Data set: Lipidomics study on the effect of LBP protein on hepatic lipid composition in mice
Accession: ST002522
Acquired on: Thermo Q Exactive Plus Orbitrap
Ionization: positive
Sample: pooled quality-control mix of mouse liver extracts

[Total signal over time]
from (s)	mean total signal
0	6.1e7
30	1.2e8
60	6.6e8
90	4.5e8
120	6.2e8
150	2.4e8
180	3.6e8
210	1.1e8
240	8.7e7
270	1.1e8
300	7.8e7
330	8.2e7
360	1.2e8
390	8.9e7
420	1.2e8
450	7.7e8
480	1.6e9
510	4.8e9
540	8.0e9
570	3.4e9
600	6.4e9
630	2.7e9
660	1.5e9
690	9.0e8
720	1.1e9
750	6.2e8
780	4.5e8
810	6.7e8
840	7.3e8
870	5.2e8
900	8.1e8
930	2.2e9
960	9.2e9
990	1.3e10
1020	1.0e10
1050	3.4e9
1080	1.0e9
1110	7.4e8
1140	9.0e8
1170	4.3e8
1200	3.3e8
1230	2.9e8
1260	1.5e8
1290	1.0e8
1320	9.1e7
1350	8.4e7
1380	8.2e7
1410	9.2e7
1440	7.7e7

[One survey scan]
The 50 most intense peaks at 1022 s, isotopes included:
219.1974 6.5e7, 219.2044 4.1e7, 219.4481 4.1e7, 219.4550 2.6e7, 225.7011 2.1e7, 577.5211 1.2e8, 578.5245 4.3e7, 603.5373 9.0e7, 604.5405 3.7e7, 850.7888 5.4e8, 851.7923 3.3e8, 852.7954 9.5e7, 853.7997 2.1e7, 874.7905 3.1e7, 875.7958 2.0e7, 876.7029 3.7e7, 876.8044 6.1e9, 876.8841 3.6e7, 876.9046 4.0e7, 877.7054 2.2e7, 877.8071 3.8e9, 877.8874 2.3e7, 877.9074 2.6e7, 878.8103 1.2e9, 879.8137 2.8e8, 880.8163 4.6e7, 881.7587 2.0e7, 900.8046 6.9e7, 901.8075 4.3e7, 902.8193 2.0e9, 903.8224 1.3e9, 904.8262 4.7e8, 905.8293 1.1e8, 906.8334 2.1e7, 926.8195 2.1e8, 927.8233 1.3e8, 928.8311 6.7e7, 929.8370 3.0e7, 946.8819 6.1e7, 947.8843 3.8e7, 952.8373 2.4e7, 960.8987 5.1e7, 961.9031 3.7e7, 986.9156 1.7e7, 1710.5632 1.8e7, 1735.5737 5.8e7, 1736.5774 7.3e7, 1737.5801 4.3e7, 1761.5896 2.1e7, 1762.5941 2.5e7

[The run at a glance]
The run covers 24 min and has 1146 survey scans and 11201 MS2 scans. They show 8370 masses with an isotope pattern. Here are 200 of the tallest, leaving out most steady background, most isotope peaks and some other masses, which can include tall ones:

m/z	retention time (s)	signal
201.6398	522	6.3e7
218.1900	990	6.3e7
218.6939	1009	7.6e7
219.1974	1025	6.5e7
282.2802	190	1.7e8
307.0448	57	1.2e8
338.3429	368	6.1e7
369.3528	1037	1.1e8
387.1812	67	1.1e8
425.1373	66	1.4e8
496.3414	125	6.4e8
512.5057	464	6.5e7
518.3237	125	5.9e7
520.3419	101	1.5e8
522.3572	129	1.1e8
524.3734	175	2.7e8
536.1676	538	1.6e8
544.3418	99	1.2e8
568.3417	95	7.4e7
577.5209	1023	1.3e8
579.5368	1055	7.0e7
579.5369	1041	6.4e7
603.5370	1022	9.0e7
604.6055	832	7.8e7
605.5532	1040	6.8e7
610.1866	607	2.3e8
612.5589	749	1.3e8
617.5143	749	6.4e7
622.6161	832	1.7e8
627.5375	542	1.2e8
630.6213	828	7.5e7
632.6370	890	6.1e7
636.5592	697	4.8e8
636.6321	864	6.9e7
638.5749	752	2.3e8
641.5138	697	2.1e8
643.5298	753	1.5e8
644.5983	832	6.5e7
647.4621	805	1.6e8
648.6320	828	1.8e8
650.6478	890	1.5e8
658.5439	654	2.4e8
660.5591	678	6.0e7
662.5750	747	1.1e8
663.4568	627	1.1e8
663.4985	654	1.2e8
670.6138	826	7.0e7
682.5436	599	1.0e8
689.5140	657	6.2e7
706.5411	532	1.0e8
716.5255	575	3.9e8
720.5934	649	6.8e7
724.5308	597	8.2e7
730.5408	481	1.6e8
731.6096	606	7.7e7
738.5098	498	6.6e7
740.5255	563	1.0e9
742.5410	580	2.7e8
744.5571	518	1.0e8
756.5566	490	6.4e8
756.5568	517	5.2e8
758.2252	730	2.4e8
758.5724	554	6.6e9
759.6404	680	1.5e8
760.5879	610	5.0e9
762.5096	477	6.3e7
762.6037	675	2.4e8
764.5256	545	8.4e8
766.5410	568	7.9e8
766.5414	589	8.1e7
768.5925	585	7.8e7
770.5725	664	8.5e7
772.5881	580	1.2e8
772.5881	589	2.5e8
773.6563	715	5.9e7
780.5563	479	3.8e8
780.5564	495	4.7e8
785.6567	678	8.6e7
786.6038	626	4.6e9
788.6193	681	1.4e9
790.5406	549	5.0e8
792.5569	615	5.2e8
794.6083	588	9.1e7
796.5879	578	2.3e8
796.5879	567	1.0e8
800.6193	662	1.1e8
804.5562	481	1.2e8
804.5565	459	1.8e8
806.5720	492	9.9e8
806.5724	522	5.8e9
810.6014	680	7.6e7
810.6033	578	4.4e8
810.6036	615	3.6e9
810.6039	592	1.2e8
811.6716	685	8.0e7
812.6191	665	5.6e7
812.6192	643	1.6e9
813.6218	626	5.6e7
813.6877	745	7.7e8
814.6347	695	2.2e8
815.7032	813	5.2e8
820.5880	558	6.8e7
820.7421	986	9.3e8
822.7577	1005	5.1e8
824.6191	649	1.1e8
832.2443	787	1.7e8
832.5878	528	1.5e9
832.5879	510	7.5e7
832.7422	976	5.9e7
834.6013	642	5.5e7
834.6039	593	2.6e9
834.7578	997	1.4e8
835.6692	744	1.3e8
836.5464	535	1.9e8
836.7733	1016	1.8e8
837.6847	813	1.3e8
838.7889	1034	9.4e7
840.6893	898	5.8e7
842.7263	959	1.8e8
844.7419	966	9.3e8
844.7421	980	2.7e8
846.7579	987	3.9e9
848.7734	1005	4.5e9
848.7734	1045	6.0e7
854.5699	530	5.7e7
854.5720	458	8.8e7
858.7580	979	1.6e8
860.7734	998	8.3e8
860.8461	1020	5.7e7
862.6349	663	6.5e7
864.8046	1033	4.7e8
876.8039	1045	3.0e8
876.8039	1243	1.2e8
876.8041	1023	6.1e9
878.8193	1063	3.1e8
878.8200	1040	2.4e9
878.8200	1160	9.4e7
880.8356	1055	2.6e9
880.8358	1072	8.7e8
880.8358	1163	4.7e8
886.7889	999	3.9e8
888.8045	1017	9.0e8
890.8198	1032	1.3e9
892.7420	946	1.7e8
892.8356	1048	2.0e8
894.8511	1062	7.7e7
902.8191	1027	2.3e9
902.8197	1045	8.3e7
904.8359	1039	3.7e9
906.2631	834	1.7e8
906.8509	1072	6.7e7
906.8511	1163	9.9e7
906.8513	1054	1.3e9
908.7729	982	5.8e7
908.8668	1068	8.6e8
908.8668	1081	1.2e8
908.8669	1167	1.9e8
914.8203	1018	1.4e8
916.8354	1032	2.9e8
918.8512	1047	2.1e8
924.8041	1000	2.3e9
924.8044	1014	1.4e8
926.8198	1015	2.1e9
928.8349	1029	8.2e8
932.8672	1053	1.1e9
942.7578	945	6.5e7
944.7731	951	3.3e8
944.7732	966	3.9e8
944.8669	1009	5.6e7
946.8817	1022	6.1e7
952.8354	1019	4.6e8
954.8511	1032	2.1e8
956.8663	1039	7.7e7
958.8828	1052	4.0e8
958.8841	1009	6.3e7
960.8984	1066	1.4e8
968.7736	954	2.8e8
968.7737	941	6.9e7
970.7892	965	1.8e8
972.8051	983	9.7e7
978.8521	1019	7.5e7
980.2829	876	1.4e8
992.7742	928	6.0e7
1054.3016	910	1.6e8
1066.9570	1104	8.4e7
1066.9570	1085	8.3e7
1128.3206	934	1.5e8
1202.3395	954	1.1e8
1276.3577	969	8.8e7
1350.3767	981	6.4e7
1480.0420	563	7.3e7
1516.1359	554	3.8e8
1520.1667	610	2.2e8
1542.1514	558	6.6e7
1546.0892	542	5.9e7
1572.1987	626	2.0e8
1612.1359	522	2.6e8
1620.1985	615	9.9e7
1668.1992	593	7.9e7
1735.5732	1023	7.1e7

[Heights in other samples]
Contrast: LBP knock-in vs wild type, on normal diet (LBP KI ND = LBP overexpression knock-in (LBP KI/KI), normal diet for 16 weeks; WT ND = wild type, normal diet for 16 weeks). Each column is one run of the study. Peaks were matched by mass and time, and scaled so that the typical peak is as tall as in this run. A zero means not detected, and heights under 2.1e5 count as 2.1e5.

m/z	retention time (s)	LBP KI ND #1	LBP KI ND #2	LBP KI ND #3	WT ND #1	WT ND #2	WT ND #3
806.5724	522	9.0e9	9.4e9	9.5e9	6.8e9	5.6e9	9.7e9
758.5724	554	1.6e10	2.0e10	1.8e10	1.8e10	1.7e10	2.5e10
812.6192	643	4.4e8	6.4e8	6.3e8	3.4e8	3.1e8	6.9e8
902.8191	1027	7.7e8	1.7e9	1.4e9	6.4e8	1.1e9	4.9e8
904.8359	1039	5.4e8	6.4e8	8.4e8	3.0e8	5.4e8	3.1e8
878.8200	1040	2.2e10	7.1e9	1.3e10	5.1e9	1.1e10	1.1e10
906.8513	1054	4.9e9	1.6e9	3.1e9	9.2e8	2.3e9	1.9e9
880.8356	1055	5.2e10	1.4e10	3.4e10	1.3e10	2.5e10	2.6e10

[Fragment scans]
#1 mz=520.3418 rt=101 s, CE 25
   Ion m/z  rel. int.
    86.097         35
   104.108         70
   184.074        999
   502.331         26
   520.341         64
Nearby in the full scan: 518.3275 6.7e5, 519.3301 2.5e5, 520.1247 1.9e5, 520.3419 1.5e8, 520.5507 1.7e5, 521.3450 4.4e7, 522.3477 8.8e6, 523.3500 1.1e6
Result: Lipid: LPC 18:2 (C26H50NO7P, [M+H]+).
Peak assignments: m/z 104.108 C5H14NO+; m/z 184.074 C5H15NO4P+; m/z 520.341 C26H51NO7P+ precursor

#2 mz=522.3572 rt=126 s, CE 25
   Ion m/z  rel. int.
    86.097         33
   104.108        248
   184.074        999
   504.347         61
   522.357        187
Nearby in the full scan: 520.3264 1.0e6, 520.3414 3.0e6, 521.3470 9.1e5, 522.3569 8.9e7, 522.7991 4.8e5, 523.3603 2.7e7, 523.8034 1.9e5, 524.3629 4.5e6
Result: lysophosphatidylcholine; LPC 18:1; C26H52NO7P; [M+H]+.
Peak assignments: m/z 104.108 C5H14NO+; m/z 184.074 C5H15NO4P+; m/z 504.347 C26H51NO6P+ (loss of H2O); m/z 522.357 C26H53NO7P+ precursor

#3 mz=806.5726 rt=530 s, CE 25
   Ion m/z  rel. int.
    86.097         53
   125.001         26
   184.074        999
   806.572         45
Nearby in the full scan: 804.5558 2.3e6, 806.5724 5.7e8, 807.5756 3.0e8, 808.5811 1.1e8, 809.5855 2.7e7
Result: [M+H]+ of PC 38:6, C46H80NO8P.
Peak assignments: m/z 86.097 C5H12N+; m/z 184.074 C5H15NO4P+; m/z 806.572 C46H81NO8P+ precursor

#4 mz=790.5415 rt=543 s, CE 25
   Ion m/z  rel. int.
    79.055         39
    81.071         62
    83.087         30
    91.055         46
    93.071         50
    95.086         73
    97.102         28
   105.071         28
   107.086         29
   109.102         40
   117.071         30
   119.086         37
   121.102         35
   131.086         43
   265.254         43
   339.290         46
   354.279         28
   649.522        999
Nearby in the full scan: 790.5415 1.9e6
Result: PE 40:7, C45H76NO8P, [M+H]+; phosphatidylethanolamine by its class-specific fragments. Sum composition; the individual chains are not resolved.
Peak assignments: m/z 81.071 C6H9+; m/z 91.055 C7H7+; m/z 93.071 C7H9+; m/z 95.086 C7H11+; m/z 131.086 C10H11+; m/z 265.254 C18H33O+

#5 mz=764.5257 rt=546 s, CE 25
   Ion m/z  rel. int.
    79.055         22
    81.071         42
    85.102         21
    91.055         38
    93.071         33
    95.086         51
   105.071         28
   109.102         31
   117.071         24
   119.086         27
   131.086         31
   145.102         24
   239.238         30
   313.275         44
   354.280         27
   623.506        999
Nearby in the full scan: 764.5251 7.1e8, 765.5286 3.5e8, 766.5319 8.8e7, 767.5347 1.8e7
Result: [M+H]+ of PE 38:6, C43H74NO8P (rule-based lipid annotation).
Peak assignments: m/z 81.071 C6H9+; m/z 95.086 C7H11+

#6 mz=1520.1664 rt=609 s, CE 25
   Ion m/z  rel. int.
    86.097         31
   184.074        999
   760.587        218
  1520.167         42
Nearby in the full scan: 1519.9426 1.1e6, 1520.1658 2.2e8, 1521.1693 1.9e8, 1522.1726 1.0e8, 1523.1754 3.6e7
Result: Likely the lipid PC 34:1 (C42H82NO8P, [2M+H]+). Another ion of the same compound would help confirm this.
Peak assignments: m/z 184.074 C5H15NO4P+; m/z 1520.167 C84H165N2O16P2+ precursor

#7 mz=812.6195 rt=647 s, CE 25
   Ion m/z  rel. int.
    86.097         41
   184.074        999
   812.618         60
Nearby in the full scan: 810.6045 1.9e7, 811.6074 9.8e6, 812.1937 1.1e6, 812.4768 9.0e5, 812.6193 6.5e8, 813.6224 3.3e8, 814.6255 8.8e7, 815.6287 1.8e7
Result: [M+H]+ of PC 38:3, C46H86NO8P.
Peak assignments: m/z 86.097 C5H12N+; m/z 184.074 C5H15NO4P+; m/z 812.618 C46H87NO8P+ precursor

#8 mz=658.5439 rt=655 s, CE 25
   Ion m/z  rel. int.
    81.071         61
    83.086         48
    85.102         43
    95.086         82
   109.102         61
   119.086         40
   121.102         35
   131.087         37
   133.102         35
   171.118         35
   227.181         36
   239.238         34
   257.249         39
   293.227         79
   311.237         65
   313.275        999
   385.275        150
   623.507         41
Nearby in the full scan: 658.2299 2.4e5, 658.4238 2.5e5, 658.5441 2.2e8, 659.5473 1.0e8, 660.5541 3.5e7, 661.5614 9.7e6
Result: diacylglycerol; DG 16:0_22:6; C41H68O5; [M+NH4]+.
Peak assignments: m/z 81.071 C6H9+; m/z 83.086 C6H11+; m/z 85.102 C6H13+; m/z 95.086 C7H11+; m/z 109.102 C8H13+; m/z 385.275 C25H37O3+; m/z 623.507 C41H67O4+ (loss of H2O + NH3)

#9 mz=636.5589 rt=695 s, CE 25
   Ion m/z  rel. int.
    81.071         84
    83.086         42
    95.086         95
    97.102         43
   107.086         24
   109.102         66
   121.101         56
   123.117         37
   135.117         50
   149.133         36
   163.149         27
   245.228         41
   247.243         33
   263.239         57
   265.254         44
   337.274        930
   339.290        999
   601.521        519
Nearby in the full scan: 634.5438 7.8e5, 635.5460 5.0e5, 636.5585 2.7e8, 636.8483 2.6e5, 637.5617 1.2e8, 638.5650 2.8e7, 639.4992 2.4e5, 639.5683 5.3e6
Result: Fragments are those of a diacylglycerol. Mass fits DG 18:1_18:2, C39H70O5, as [M+NH4]+.
Peak assignments: m/z 81.071 C6H9+; m/z 83.086 C6H11+; m/z 95.086 C7H11+; m/z 97.102 C7H13+; m/z 109.102 C8H13+; m/z 121.101 C9H13+; m/z 135.117 C10H15+; m/z 245.228 C18H29+; m/z 263.239 C18H31O+; m/z 265.254 C18H33O+

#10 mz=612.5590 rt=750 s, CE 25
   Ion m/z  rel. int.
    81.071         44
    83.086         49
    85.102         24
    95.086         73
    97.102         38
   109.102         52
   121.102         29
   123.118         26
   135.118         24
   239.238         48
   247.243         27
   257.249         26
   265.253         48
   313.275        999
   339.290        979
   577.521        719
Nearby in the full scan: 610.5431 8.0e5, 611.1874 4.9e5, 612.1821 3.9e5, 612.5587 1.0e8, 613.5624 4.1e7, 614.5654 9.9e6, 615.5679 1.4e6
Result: The fragments point to diacylglycerol: DG 16:0_18:1, C37H70O5, [M+NH4]+.
Peak assignments: m/z 81.071 C6H9+; m/z 83.086 C6H11+; m/z 95.086 C7H11+; m/z 109.102 C8H13+

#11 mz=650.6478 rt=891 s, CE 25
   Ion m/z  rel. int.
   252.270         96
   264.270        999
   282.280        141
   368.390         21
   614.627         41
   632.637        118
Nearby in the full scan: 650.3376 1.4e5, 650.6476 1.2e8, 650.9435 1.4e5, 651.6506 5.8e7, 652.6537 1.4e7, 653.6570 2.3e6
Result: The fragments point to ceramide: Cer 18:1;O2/24:0, C42H83NO3, [M+H]+.
Peak assignments: m/z 252.270 C17H34N+; m/z 264.270 C18H34N+; m/z 614.627 C42H80NO+ (loss of 2 H2O); m/z 632.637 C42H82NO2+ (loss of H2O)

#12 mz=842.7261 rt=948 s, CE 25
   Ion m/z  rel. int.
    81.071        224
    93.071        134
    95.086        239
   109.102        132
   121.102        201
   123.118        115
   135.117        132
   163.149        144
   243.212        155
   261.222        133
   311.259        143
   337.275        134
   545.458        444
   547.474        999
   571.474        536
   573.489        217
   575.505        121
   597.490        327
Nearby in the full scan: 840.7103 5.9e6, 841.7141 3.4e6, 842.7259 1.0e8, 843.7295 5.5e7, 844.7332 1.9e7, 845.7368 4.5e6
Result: Level 3: TG 50:5 | C53H92O6 | [M+NH4]+.
Peak assignments: m/z 81.071 C6H9+; m/z 93.071 C7H9+; m/z 95.086 C7H11+; m/z 109.102 C8H13+; m/z 121.102 C9H13+; m/z 123.118 C9H15+; m/z 135.117 C10H15+; m/z 163.149 C12H19+; m/z 243.212 C18H27+; m/z 547.474 C35H63O4+; m/z 597.490 C39H65O4+

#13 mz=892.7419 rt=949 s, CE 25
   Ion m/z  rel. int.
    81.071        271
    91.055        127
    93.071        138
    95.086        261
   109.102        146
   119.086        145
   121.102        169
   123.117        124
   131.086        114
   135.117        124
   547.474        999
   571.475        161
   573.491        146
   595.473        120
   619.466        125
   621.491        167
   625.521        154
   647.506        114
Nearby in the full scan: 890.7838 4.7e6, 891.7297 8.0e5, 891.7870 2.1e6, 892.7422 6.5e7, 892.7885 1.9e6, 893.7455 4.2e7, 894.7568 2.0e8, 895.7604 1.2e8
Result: triacylglycerol; TG 54:8; C57H94O6; [M+NH4]+. Sum composition; the individual chains are not resolved.
Peak assignments: m/z 81.071 C6H9+; m/z 91.055 C7H7+; m/z 93.071 C7H9+; m/z 95.086 C7H11+; m/z 109.102 C8H13+; m/z 119.086 C9H11+; m/z 121.102 C9H13+; m/z 123.117 C9H15+; m/z 131.086 C10H11+; m/z 135.117 C10H15+; m/z 571.475 C37H63O4+; m/z 573.491 C37H65O4+; m/z 619.466 C40H61NO4+•; m/z 621.491 C41H65O4+; m/z 625.521 C41H69O4+

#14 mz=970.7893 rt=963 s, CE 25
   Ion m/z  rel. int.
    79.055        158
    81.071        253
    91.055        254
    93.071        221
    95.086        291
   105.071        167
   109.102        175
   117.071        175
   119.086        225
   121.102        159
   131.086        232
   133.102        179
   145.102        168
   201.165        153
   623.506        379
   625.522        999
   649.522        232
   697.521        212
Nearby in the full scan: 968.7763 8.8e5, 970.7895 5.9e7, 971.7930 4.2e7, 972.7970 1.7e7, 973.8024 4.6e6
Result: Level 3: TG 60:11 | C63H100O6 | [M+NH4]+.
Peak assignments: m/z 79.055 C6H7+; m/z 81.071 C6H9+; m/z 91.055 C7H7+; m/z 93.071 C7H9+; m/z 95.086 C7H11+; m/z 105.071 C8H9+; m/z 109.102 C8H13+; m/z 117.071 C9H9+; m/z 119.086 C9H11+; m/z 121.102 C9H13+; m/z 131.086 C10H11+; m/z 133.102 C10H13+; m/z 145.102 C11H13+; m/z 201.165 C15H21+; m/z 623.506 C41H67O4+; m/z 625.522 C41H69O4+; m/z 649.522 C43H69O4+

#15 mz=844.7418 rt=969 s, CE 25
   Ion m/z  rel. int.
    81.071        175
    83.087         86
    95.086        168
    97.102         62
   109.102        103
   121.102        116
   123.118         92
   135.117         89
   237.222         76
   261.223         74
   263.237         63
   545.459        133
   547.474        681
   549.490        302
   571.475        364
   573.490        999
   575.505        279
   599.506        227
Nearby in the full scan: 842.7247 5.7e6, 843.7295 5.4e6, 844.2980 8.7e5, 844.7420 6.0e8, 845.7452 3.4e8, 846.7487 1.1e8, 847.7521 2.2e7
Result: Lipid: TG 50:4 (C53H94O6, [M+NH4]+).
Peak assignments: m/z 81.071 C6H9+; m/z 83.087 C6H11+; m/z 95.086 C7H11+; m/z 97.102 C7H13+; m/z 109.102 C8H13+; m/z 121.102 C9H13+; m/z 123.118 C9H15+; m/z 135.117 C10H15+; m/z 237.222 C16H29O+; m/z 261.223 C18H29O+; m/z 545.459 C35H61O4+; m/z 547.474 C35H63O4+; m/z 549.490 C35H65O4+; m/z 571.475 C37H63O4+; m/z 573.490 C37H65O4+; m/z 599.506 C39H67O4+

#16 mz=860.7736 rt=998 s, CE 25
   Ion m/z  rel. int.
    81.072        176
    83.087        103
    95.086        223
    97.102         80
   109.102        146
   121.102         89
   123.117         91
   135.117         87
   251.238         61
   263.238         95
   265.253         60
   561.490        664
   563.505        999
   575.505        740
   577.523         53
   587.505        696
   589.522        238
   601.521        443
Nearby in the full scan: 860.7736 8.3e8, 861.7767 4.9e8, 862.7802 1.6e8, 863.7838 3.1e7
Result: Level 3: TG 51:3 | C54H98O6 | [M+NH4]+.
Peak assignments: m/z 95.086 C7H11+; m/z 97.102 C7H13+; m/z 109.102 C8H13+; m/z 121.102 C9H13+; m/z 123.117 C9H15+; m/z 135.117 C10H15+; m/z 561.490 C36H65O4+; m/z 577.523 C37H69O4+; m/z 587.505 C38H67O4+; m/z 589.522 C38H69O4+

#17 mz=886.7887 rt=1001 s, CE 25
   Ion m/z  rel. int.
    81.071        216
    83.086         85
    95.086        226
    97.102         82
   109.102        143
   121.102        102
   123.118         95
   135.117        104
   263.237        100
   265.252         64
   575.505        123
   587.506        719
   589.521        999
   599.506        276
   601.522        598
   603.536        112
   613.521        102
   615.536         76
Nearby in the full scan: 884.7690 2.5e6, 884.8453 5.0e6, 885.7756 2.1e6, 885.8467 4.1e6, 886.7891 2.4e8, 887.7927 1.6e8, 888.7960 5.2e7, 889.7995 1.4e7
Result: [M+NH4]+ of TG 53:4, C56H100O6 (rule-based lipid annotation).
Peak assignments: m/z 81.071 C6H9+; m/z 83.086 C6H11+; m/z 95.086 C7H11+; m/z 97.102 C7H13+; m/z 109.102 C8H13+; m/z 121.102 C9H13+; m/z 123.118 C9H15+; m/z 135.117 C10H15+; m/z 587.506 C38H67O4+; m/z 589.521 C38H69O4+; m/z 599.506 C39H67O4+; m/z 601.522 C39H69O4+; m/z 613.521 C40H69O4+

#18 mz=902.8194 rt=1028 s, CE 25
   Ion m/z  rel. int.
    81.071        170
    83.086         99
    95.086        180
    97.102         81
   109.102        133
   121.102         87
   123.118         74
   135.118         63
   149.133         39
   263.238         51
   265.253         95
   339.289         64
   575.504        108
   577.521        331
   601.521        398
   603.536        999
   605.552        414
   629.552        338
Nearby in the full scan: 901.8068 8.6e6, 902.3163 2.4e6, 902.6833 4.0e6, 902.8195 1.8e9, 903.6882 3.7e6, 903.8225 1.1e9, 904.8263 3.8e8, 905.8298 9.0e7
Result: triacylglycerol; TG 54:3; C57H104O6; [M+NH4]+.
Peak assignments: m/z 81.071 C6H9+; m/z 83.086 C6H11+; m/z 95.086 C7H11+; m/z 97.102 C7H13+; m/z 109.102 C8H13+; m/z 121.102 C9H13+; m/z 123.118 C9H15+; m/z 135.118 C10H15+

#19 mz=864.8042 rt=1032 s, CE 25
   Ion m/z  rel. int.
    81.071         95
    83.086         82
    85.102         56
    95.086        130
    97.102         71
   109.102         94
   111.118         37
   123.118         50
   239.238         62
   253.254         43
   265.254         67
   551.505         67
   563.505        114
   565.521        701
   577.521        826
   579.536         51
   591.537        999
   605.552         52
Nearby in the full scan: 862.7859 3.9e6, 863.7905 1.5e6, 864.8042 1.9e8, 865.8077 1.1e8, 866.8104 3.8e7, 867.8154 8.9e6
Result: [M+NH4]+ of TG 51:1, C54H102O6 (rule-based lipid annotation).
Peak assignments: m/z 81.071 C6H9+; m/z 83.086 C6H11+; m/z 85.102 C6H13+; m/z 95.086 C7H11+; m/z 97.102 C7H13+; m/z 109.102 C8H13+; m/z 123.118 C9H15+; m/z 239.238 C16H31O+; m/z 253.254 C17H33O+; m/z 265.254 C18H33O+

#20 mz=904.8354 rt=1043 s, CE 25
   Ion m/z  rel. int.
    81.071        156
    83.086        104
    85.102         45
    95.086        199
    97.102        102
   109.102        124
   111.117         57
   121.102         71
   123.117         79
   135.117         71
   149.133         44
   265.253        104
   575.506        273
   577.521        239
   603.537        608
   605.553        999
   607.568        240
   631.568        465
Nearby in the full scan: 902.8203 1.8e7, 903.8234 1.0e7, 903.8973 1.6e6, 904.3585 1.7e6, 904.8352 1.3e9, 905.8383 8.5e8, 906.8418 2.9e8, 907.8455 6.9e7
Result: [M+NH4]+ of TG 54:2, C57H106O6 (rule-based lipid annotation).
Peak assignments: m/z 81.071 C6H9+; m/z 83.086 C6H11+; m/z 85.102 C6H13+; m/z 95.086 C7H11+; m/z 97.102 C7H13+; m/z 109.102 C8H13+; m/z 111.117 C8H15+; m/z 121.102 C9H13+; m/z 123.117 C9H15+; m/z 135.117 C10H15+; m/z 149.133 C11H17+; m/z 575.506 C37H67O4+; m/z 577.521 C37H69O4+; m/z 603.537 C39H71O4+; m/z 605.553 C39H73O4+; m/z 607.568 C39H75O4+; m/z 631.568 C41H75O4+

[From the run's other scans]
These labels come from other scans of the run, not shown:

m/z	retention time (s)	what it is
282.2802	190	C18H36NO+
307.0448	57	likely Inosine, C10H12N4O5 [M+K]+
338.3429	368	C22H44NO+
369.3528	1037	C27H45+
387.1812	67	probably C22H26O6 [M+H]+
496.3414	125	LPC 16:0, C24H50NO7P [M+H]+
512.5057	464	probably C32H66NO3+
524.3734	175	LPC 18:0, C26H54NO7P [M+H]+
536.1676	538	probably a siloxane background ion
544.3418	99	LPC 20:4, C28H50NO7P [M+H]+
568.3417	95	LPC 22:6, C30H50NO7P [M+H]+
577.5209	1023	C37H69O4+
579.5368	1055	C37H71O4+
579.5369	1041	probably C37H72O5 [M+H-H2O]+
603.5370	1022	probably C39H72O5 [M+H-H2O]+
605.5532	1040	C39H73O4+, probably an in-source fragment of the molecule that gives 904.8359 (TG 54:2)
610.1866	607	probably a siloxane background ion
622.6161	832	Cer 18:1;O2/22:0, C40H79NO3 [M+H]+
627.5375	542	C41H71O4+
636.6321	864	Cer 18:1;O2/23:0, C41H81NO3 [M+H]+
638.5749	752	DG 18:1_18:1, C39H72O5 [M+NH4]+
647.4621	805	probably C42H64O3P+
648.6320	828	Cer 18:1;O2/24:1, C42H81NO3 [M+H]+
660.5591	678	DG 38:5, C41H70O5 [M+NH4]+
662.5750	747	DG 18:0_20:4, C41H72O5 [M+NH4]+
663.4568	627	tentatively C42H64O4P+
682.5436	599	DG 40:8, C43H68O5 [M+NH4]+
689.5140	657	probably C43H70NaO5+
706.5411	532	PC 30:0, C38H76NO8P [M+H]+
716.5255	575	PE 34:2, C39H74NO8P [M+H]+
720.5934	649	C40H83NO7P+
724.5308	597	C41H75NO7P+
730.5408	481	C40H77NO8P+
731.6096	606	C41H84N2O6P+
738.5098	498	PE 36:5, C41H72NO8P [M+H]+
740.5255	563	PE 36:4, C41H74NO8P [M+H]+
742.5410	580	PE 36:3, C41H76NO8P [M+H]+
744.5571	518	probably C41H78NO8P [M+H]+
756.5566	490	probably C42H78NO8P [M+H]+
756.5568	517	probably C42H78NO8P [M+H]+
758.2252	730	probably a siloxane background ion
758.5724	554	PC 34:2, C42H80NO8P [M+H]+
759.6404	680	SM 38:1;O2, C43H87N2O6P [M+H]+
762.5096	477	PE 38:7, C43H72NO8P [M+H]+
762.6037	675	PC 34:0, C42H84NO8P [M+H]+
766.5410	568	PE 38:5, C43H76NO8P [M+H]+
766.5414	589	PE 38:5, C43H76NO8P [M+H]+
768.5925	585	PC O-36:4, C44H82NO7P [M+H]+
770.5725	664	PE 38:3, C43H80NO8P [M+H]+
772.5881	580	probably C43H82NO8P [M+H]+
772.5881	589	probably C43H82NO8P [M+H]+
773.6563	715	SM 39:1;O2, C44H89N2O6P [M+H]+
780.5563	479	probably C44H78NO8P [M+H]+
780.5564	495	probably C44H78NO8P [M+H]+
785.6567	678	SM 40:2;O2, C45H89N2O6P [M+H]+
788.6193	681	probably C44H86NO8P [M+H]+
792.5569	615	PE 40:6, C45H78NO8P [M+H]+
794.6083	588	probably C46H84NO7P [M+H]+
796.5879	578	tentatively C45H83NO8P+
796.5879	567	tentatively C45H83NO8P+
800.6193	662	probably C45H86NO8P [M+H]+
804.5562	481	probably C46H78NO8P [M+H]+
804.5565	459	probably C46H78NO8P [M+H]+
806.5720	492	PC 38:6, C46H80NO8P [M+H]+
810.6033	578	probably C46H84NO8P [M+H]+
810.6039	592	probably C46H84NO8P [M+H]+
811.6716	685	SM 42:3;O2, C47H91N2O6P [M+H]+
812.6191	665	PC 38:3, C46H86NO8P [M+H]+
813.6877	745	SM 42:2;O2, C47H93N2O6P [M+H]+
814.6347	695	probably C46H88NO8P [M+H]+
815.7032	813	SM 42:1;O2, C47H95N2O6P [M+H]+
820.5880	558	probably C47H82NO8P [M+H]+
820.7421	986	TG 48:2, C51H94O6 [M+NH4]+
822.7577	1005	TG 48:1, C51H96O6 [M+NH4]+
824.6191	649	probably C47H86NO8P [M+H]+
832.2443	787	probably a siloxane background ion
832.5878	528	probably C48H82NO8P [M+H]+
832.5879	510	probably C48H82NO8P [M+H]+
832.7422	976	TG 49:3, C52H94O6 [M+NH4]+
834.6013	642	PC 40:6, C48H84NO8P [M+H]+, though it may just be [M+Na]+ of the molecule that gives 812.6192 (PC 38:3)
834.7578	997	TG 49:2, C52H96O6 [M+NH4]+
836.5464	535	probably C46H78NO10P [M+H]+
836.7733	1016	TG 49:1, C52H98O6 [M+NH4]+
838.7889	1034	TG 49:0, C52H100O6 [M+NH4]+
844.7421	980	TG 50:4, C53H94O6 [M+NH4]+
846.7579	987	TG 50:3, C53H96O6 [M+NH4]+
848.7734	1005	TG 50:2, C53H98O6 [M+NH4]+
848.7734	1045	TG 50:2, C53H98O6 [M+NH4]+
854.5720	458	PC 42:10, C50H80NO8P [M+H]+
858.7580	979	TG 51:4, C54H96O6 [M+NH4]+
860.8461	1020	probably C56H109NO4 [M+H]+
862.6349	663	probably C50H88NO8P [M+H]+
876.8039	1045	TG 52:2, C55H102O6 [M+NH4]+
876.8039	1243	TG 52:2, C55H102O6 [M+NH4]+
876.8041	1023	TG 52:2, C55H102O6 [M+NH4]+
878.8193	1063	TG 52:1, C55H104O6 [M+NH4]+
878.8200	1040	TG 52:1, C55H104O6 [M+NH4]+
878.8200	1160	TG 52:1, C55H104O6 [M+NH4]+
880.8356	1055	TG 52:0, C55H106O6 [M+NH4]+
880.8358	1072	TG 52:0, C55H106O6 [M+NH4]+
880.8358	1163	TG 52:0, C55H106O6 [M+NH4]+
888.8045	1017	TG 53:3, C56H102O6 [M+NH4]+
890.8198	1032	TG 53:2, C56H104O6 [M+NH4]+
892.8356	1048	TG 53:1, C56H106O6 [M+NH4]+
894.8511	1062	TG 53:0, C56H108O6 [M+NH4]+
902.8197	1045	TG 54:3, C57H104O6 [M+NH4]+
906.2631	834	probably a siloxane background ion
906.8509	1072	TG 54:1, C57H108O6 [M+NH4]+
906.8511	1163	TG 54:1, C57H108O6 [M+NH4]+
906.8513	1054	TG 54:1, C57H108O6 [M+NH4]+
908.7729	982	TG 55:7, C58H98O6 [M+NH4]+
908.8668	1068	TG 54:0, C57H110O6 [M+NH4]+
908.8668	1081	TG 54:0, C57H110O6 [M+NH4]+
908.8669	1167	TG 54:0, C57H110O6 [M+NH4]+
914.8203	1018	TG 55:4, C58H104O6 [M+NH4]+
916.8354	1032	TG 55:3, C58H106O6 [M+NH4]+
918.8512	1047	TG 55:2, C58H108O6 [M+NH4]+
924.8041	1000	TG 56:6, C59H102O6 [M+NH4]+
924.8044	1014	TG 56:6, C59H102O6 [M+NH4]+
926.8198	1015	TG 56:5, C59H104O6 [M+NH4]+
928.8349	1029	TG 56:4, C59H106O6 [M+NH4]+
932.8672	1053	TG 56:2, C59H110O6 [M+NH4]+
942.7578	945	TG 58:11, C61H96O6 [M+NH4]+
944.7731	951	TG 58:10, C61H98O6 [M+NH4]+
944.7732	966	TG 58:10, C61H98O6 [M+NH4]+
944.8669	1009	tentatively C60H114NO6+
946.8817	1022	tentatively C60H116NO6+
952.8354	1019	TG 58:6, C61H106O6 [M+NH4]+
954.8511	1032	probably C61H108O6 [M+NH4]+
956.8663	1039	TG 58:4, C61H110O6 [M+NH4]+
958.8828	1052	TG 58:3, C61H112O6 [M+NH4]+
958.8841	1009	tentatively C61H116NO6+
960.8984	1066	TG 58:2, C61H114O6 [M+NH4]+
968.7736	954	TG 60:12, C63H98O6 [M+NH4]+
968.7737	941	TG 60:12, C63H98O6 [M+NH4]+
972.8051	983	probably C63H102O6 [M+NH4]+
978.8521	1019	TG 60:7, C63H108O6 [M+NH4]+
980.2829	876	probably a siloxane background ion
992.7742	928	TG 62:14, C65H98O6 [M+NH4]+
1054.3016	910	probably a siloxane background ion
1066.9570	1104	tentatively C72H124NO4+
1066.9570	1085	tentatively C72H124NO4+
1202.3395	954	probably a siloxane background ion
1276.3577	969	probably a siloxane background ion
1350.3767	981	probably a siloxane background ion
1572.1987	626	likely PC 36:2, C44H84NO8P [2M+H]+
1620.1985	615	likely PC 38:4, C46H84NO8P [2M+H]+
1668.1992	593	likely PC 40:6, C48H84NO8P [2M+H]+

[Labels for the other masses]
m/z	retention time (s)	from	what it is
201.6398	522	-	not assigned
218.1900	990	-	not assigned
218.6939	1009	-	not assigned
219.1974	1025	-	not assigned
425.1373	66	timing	probably [M+K]+ of the molecule that gives 387.1812 (C22H26O6)
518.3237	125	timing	probably [M+Na]+ of the molecule that gives 496.3414 (LPC 16:0)
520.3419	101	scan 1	LPC 18:2, C26H50NO7P [M+H]+
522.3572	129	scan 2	LPC 18:1, C26H52NO7P [M+H]+
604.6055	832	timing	probably [M+H-H2O]+ of the molecule that gives 622.6161 (Cer 18:1;O2/22:0)
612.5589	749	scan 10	DG 16:0_18:1, C37H70O5 [M+NH4]+
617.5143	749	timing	probably [M+Na]+ of the molecule that gives 612.5589 (DG 16:0_18:1)
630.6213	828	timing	probably [M+H-H2O]+ of the molecule that gives 648.6320 (Cer 18:1;O2/24:1)
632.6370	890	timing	probably [M+H-H2O]+ of the molecule that gives 650.6478 (Cer 18:1;O2/24:0)
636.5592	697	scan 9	DG 18:1_18:2, C39H70O5 [M+NH4]+
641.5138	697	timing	probably [M+Na]+ of the molecule that gives 636.5592 (DG 18:1_18:2)
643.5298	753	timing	probably [M+Na]+ of the molecule that gives 638.5749 (DG 18:1_18:1)
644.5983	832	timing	probably [M+Na]+ of the molecule that gives 622.6161 (Cer 18:1;O2/22:0)
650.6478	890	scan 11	Cer 18:1;O2/24:0, C42H83NO3 [M+H]+
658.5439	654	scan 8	DG 16:0_22:6, C41H68O5 [M+NH4]+
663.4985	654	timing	probably [M+Na]+ of the molecule that gives 658.5439 (DG 16:0_22:6)
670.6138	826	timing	probably [M+Na]+ of the molecule that gives 648.6320 (Cer 18:1;O2/24:1)
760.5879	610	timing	probably [M+H]+ of the molecule that gives 1520.1667 (likely PC 34:1)
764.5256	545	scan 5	PE 38:6, C43H74NO8P [M+H]+
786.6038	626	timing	probably [M+H]+ of the molecule that gives 1572.1987 (likely PC 36:2)
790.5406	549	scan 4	PE 40:7, C45H76NO8P [M+H]+
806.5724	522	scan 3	PC 38:6, C46H80NO8P [M+H]+
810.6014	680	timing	probably [M+Na]+ of the molecule that gives 788.6193 (C44H86NO8P)
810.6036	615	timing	probably [M+H]+ of the molecule that gives 1620.1985 (likely PC 38:4)
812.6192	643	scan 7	PC 38:3, C46H86NO8P [M+H]+
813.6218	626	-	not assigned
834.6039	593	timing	probably [M+H]+ of the molecule that gives 1668.1992 (likely PC 40:6)
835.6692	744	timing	probably [M+Na]+ of the molecule that gives 813.6877 (SM 42:2;O2)
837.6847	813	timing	probably [M+Na]+ of the molecule that gives 815.7032 (SM 42:1;O2)
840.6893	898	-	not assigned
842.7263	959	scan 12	TG 50:5, C53H92O6 [M+NH4]+
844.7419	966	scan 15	TG 50:4, C53H94O6 [M+NH4]+
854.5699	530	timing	probably [M+Na]+ of the molecule that gives 832.5878 (C48H82NO8P)
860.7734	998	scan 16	TG 51:3, C54H98O6 [M+NH4]+
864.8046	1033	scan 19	TG 51:1, C54H102O6 [M+NH4]+
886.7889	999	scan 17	TG 53:4, C56H100O6 [M+NH4]+
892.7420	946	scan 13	TG 54:8, C57H94O6 [M+NH4]+
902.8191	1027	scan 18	TG 54:3, C57H104O6 [M+NH4]+
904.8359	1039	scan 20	TG 54:2, C57H106O6 [M+NH4]+
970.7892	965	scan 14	TG 60:11, C63H100O6 [M+NH4]+
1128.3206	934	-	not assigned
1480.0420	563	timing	probably [2M+H]+ of the molecule that gives 740.5255 (PE 36:4)
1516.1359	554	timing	probably [2M+H]+ of the molecule that gives 758.5724 (PC 34:2)
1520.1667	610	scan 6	likely PC 34:1, C42H82NO8P [2M+H]+
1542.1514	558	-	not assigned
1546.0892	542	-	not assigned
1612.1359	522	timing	probably [2M+H]+ of the molecule that gives 806.5724 (PC 38:6)
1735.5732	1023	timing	probably [2M+NH4]+ of the molecule that gives 876.8041 (TG 52:2)

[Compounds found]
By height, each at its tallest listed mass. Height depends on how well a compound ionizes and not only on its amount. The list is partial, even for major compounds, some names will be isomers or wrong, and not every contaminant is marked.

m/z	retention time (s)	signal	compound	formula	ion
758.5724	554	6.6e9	PC 34:2	C42H80NO8P	[M+H]+
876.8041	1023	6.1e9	TG 52:2	C55H102O6	[M+NH4]+
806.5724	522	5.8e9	PC 38:6	C46H80NO8P	[M+H]+
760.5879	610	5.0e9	likely PC 34:1	C42H82NO8P	probably [M+H]+
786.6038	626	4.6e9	likely PC 36:2	C44H84NO8P	probably [M+H]+
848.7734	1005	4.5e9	TG 50:2	C53H98O6	[M+NH4]+
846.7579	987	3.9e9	TG 50:3	C53H96O6	[M+NH4]+
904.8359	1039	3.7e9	TG 54:2	C57H106O6	[M+NH4]+
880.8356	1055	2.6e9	TG 52:0	C55H106O6	[M+NH4]+
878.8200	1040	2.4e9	TG 52:1	C55H104O6	[M+NH4]+
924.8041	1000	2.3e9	TG 56:6	C59H102O6	[M+NH4]+
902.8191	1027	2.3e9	TG 54:3	C57H104O6	[M+NH4]+
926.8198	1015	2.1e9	TG 56:5	C59H104O6	[M+NH4]+
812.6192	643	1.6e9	PC 38:3	C46H86NO8P	[M+H]+
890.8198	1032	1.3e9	TG 53:2	C56H104O6	[M+NH4]+
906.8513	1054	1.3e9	TG 54:1	C57H108O6	[M+NH4]+
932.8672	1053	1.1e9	TG 56:2	C59H110O6	[M+NH4]+
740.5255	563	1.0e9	PE 36:4	C41H74NO8P	[M+H]+
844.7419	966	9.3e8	TG 50:4	C53H94O6	[M+NH4]+
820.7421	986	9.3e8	TG 48:2	C51H94O6	[M+NH4]+
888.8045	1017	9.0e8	TG 53:3	C56H102O6	[M+NH4]+
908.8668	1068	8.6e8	TG 54:0	C57H110O6	[M+NH4]+
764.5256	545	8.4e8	PE 38:6	C43H74NO8P	[M+H]+
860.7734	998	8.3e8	TG 51:3	C54H98O6	[M+NH4]+
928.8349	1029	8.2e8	TG 56:4	C59H106O6	[M+NH4]+
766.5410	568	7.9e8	PE 38:5	C43H76NO8P	[M+H]+
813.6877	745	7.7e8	SM 42:2;O2	C47H93N2O6P	[M+H]+
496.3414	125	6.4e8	LPC 16:0	C24H50NO7P	[M+H]+
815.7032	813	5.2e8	SM 42:1;O2	C47H95N2O6P	[M+H]+
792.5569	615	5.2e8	PE 40:6	C45H78NO8P	[M+H]+
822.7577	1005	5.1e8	TG 48:1	C51H96O6	[M+NH4]+
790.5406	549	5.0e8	PE 40:7	C45H76NO8P	[M+H]+
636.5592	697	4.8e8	DG 18:1_18:2	C39H70O5	[M+NH4]+
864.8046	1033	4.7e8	TG 51:1	C54H102O6	[M+NH4]+
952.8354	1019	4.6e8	TG 58:6	C61H106O6	[M+NH4]+
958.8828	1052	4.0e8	TG 58:3	C61H112O6	[M+NH4]+
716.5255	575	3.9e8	PE 34:2	C39H74NO8P	[M+H]+
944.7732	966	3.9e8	TG 58:10	C61H98O6	[M+NH4]+
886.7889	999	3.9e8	TG 53:4	C56H100O6	[M+NH4]+
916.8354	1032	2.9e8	TG 55:3	C58H106O6	[M+NH4]+
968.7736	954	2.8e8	TG 60:12	C63H98O6	[M+NH4]+
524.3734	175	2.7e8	LPC 18:0	C26H54NO7P	[M+H]+
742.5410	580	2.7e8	PE 36:3	C41H76NO8P	[M+H]+
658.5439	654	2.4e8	DG 16:0_22:6	C41H68O5	[M+NH4]+
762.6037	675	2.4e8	PC 34:0	C42H84NO8P	[M+H]+
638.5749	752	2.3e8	DG 18:1_18:1	C39H72O5	[M+NH4]+
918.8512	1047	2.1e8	TG 55:2	C58H108O6	[M+NH4]+
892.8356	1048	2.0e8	TG 53:1	C56H106O6	[M+NH4]+
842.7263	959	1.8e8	TG 50:5	C53H92O6	[M+NH4]+
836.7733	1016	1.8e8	TG 49:1	C52H98O6	[M+NH4]+
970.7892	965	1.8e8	TG 60:11	C63H100O6	[M+NH4]+
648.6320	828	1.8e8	Cer 18:1;O2/24:1	C42H81NO3	[M+H]+
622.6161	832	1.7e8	Cer 18:1;O2/22:0	C40H79NO3	[M+H]+
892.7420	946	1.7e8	TG 54:8	C57H94O6	[M+NH4]+
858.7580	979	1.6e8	TG 51:4	C54H96O6	[M+NH4]+
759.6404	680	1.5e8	SM 38:1;O2	C43H87N2O6P	[M+H]+
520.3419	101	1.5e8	LPC 18:2	C26H50NO7P	[M+H]+
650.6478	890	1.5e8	Cer 18:1;O2/24:0	C42H83NO3	[M+H]+
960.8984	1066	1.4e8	TG 58:2	C61H114O6	[M+NH4]+
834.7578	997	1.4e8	TG 49:2	C52H96O6	[M+NH4]+
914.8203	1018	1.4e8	TG 55:4	C58H104O6	[M+NH4]+
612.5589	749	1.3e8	DG 16:0_18:1	C37H70O5	[M+NH4]+
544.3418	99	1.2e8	LPC 20:4	C28H50NO7P	[M+H]+
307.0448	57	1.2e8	likely Inosine	C10H12N4O5	[M+K]+
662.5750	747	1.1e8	DG 18:0_20:4	C41H72O5	[M+NH4]+
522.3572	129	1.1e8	LPC 18:1	C26H52NO7P	[M+H]+
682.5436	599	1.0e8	DG 40:8	C43H68O5	[M+NH4]+
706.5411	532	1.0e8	PC 30:0	C38H76NO8P	[M+H]+

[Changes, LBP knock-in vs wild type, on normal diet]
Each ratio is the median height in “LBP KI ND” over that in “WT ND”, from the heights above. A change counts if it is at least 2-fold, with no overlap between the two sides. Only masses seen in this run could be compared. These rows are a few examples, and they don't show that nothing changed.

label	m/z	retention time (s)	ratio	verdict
TG 54:3, C57H104O6 [M+NH4]+	902.8191	1027	2.2	not clearly different
TG 54:2, C57H106O6 [M+NH4]+	904.8359	1039	2.1	not clearly different
PC 38:3, C46H86NO8P [M+H]+	812.6192	643	1.9	not clearly different
TG 54:1, C57H108O6 [M+NH4]+	906.8513	1054	1.6	not clearly different
PC 38:6, C46H80NO8P [M+H]+	806.5724	522	1.4	not clearly different
TG 52:0, C55H106O6 [M+NH4]+	880.8356	1055	1.4	not clearly different
TG 52:1, C55H104O6 [M+NH4]+	878.8200	1040	1.2	not clearly different
PC 34:2, C42H80NO8P [M+H]+	758.5724	554	1	not clearly different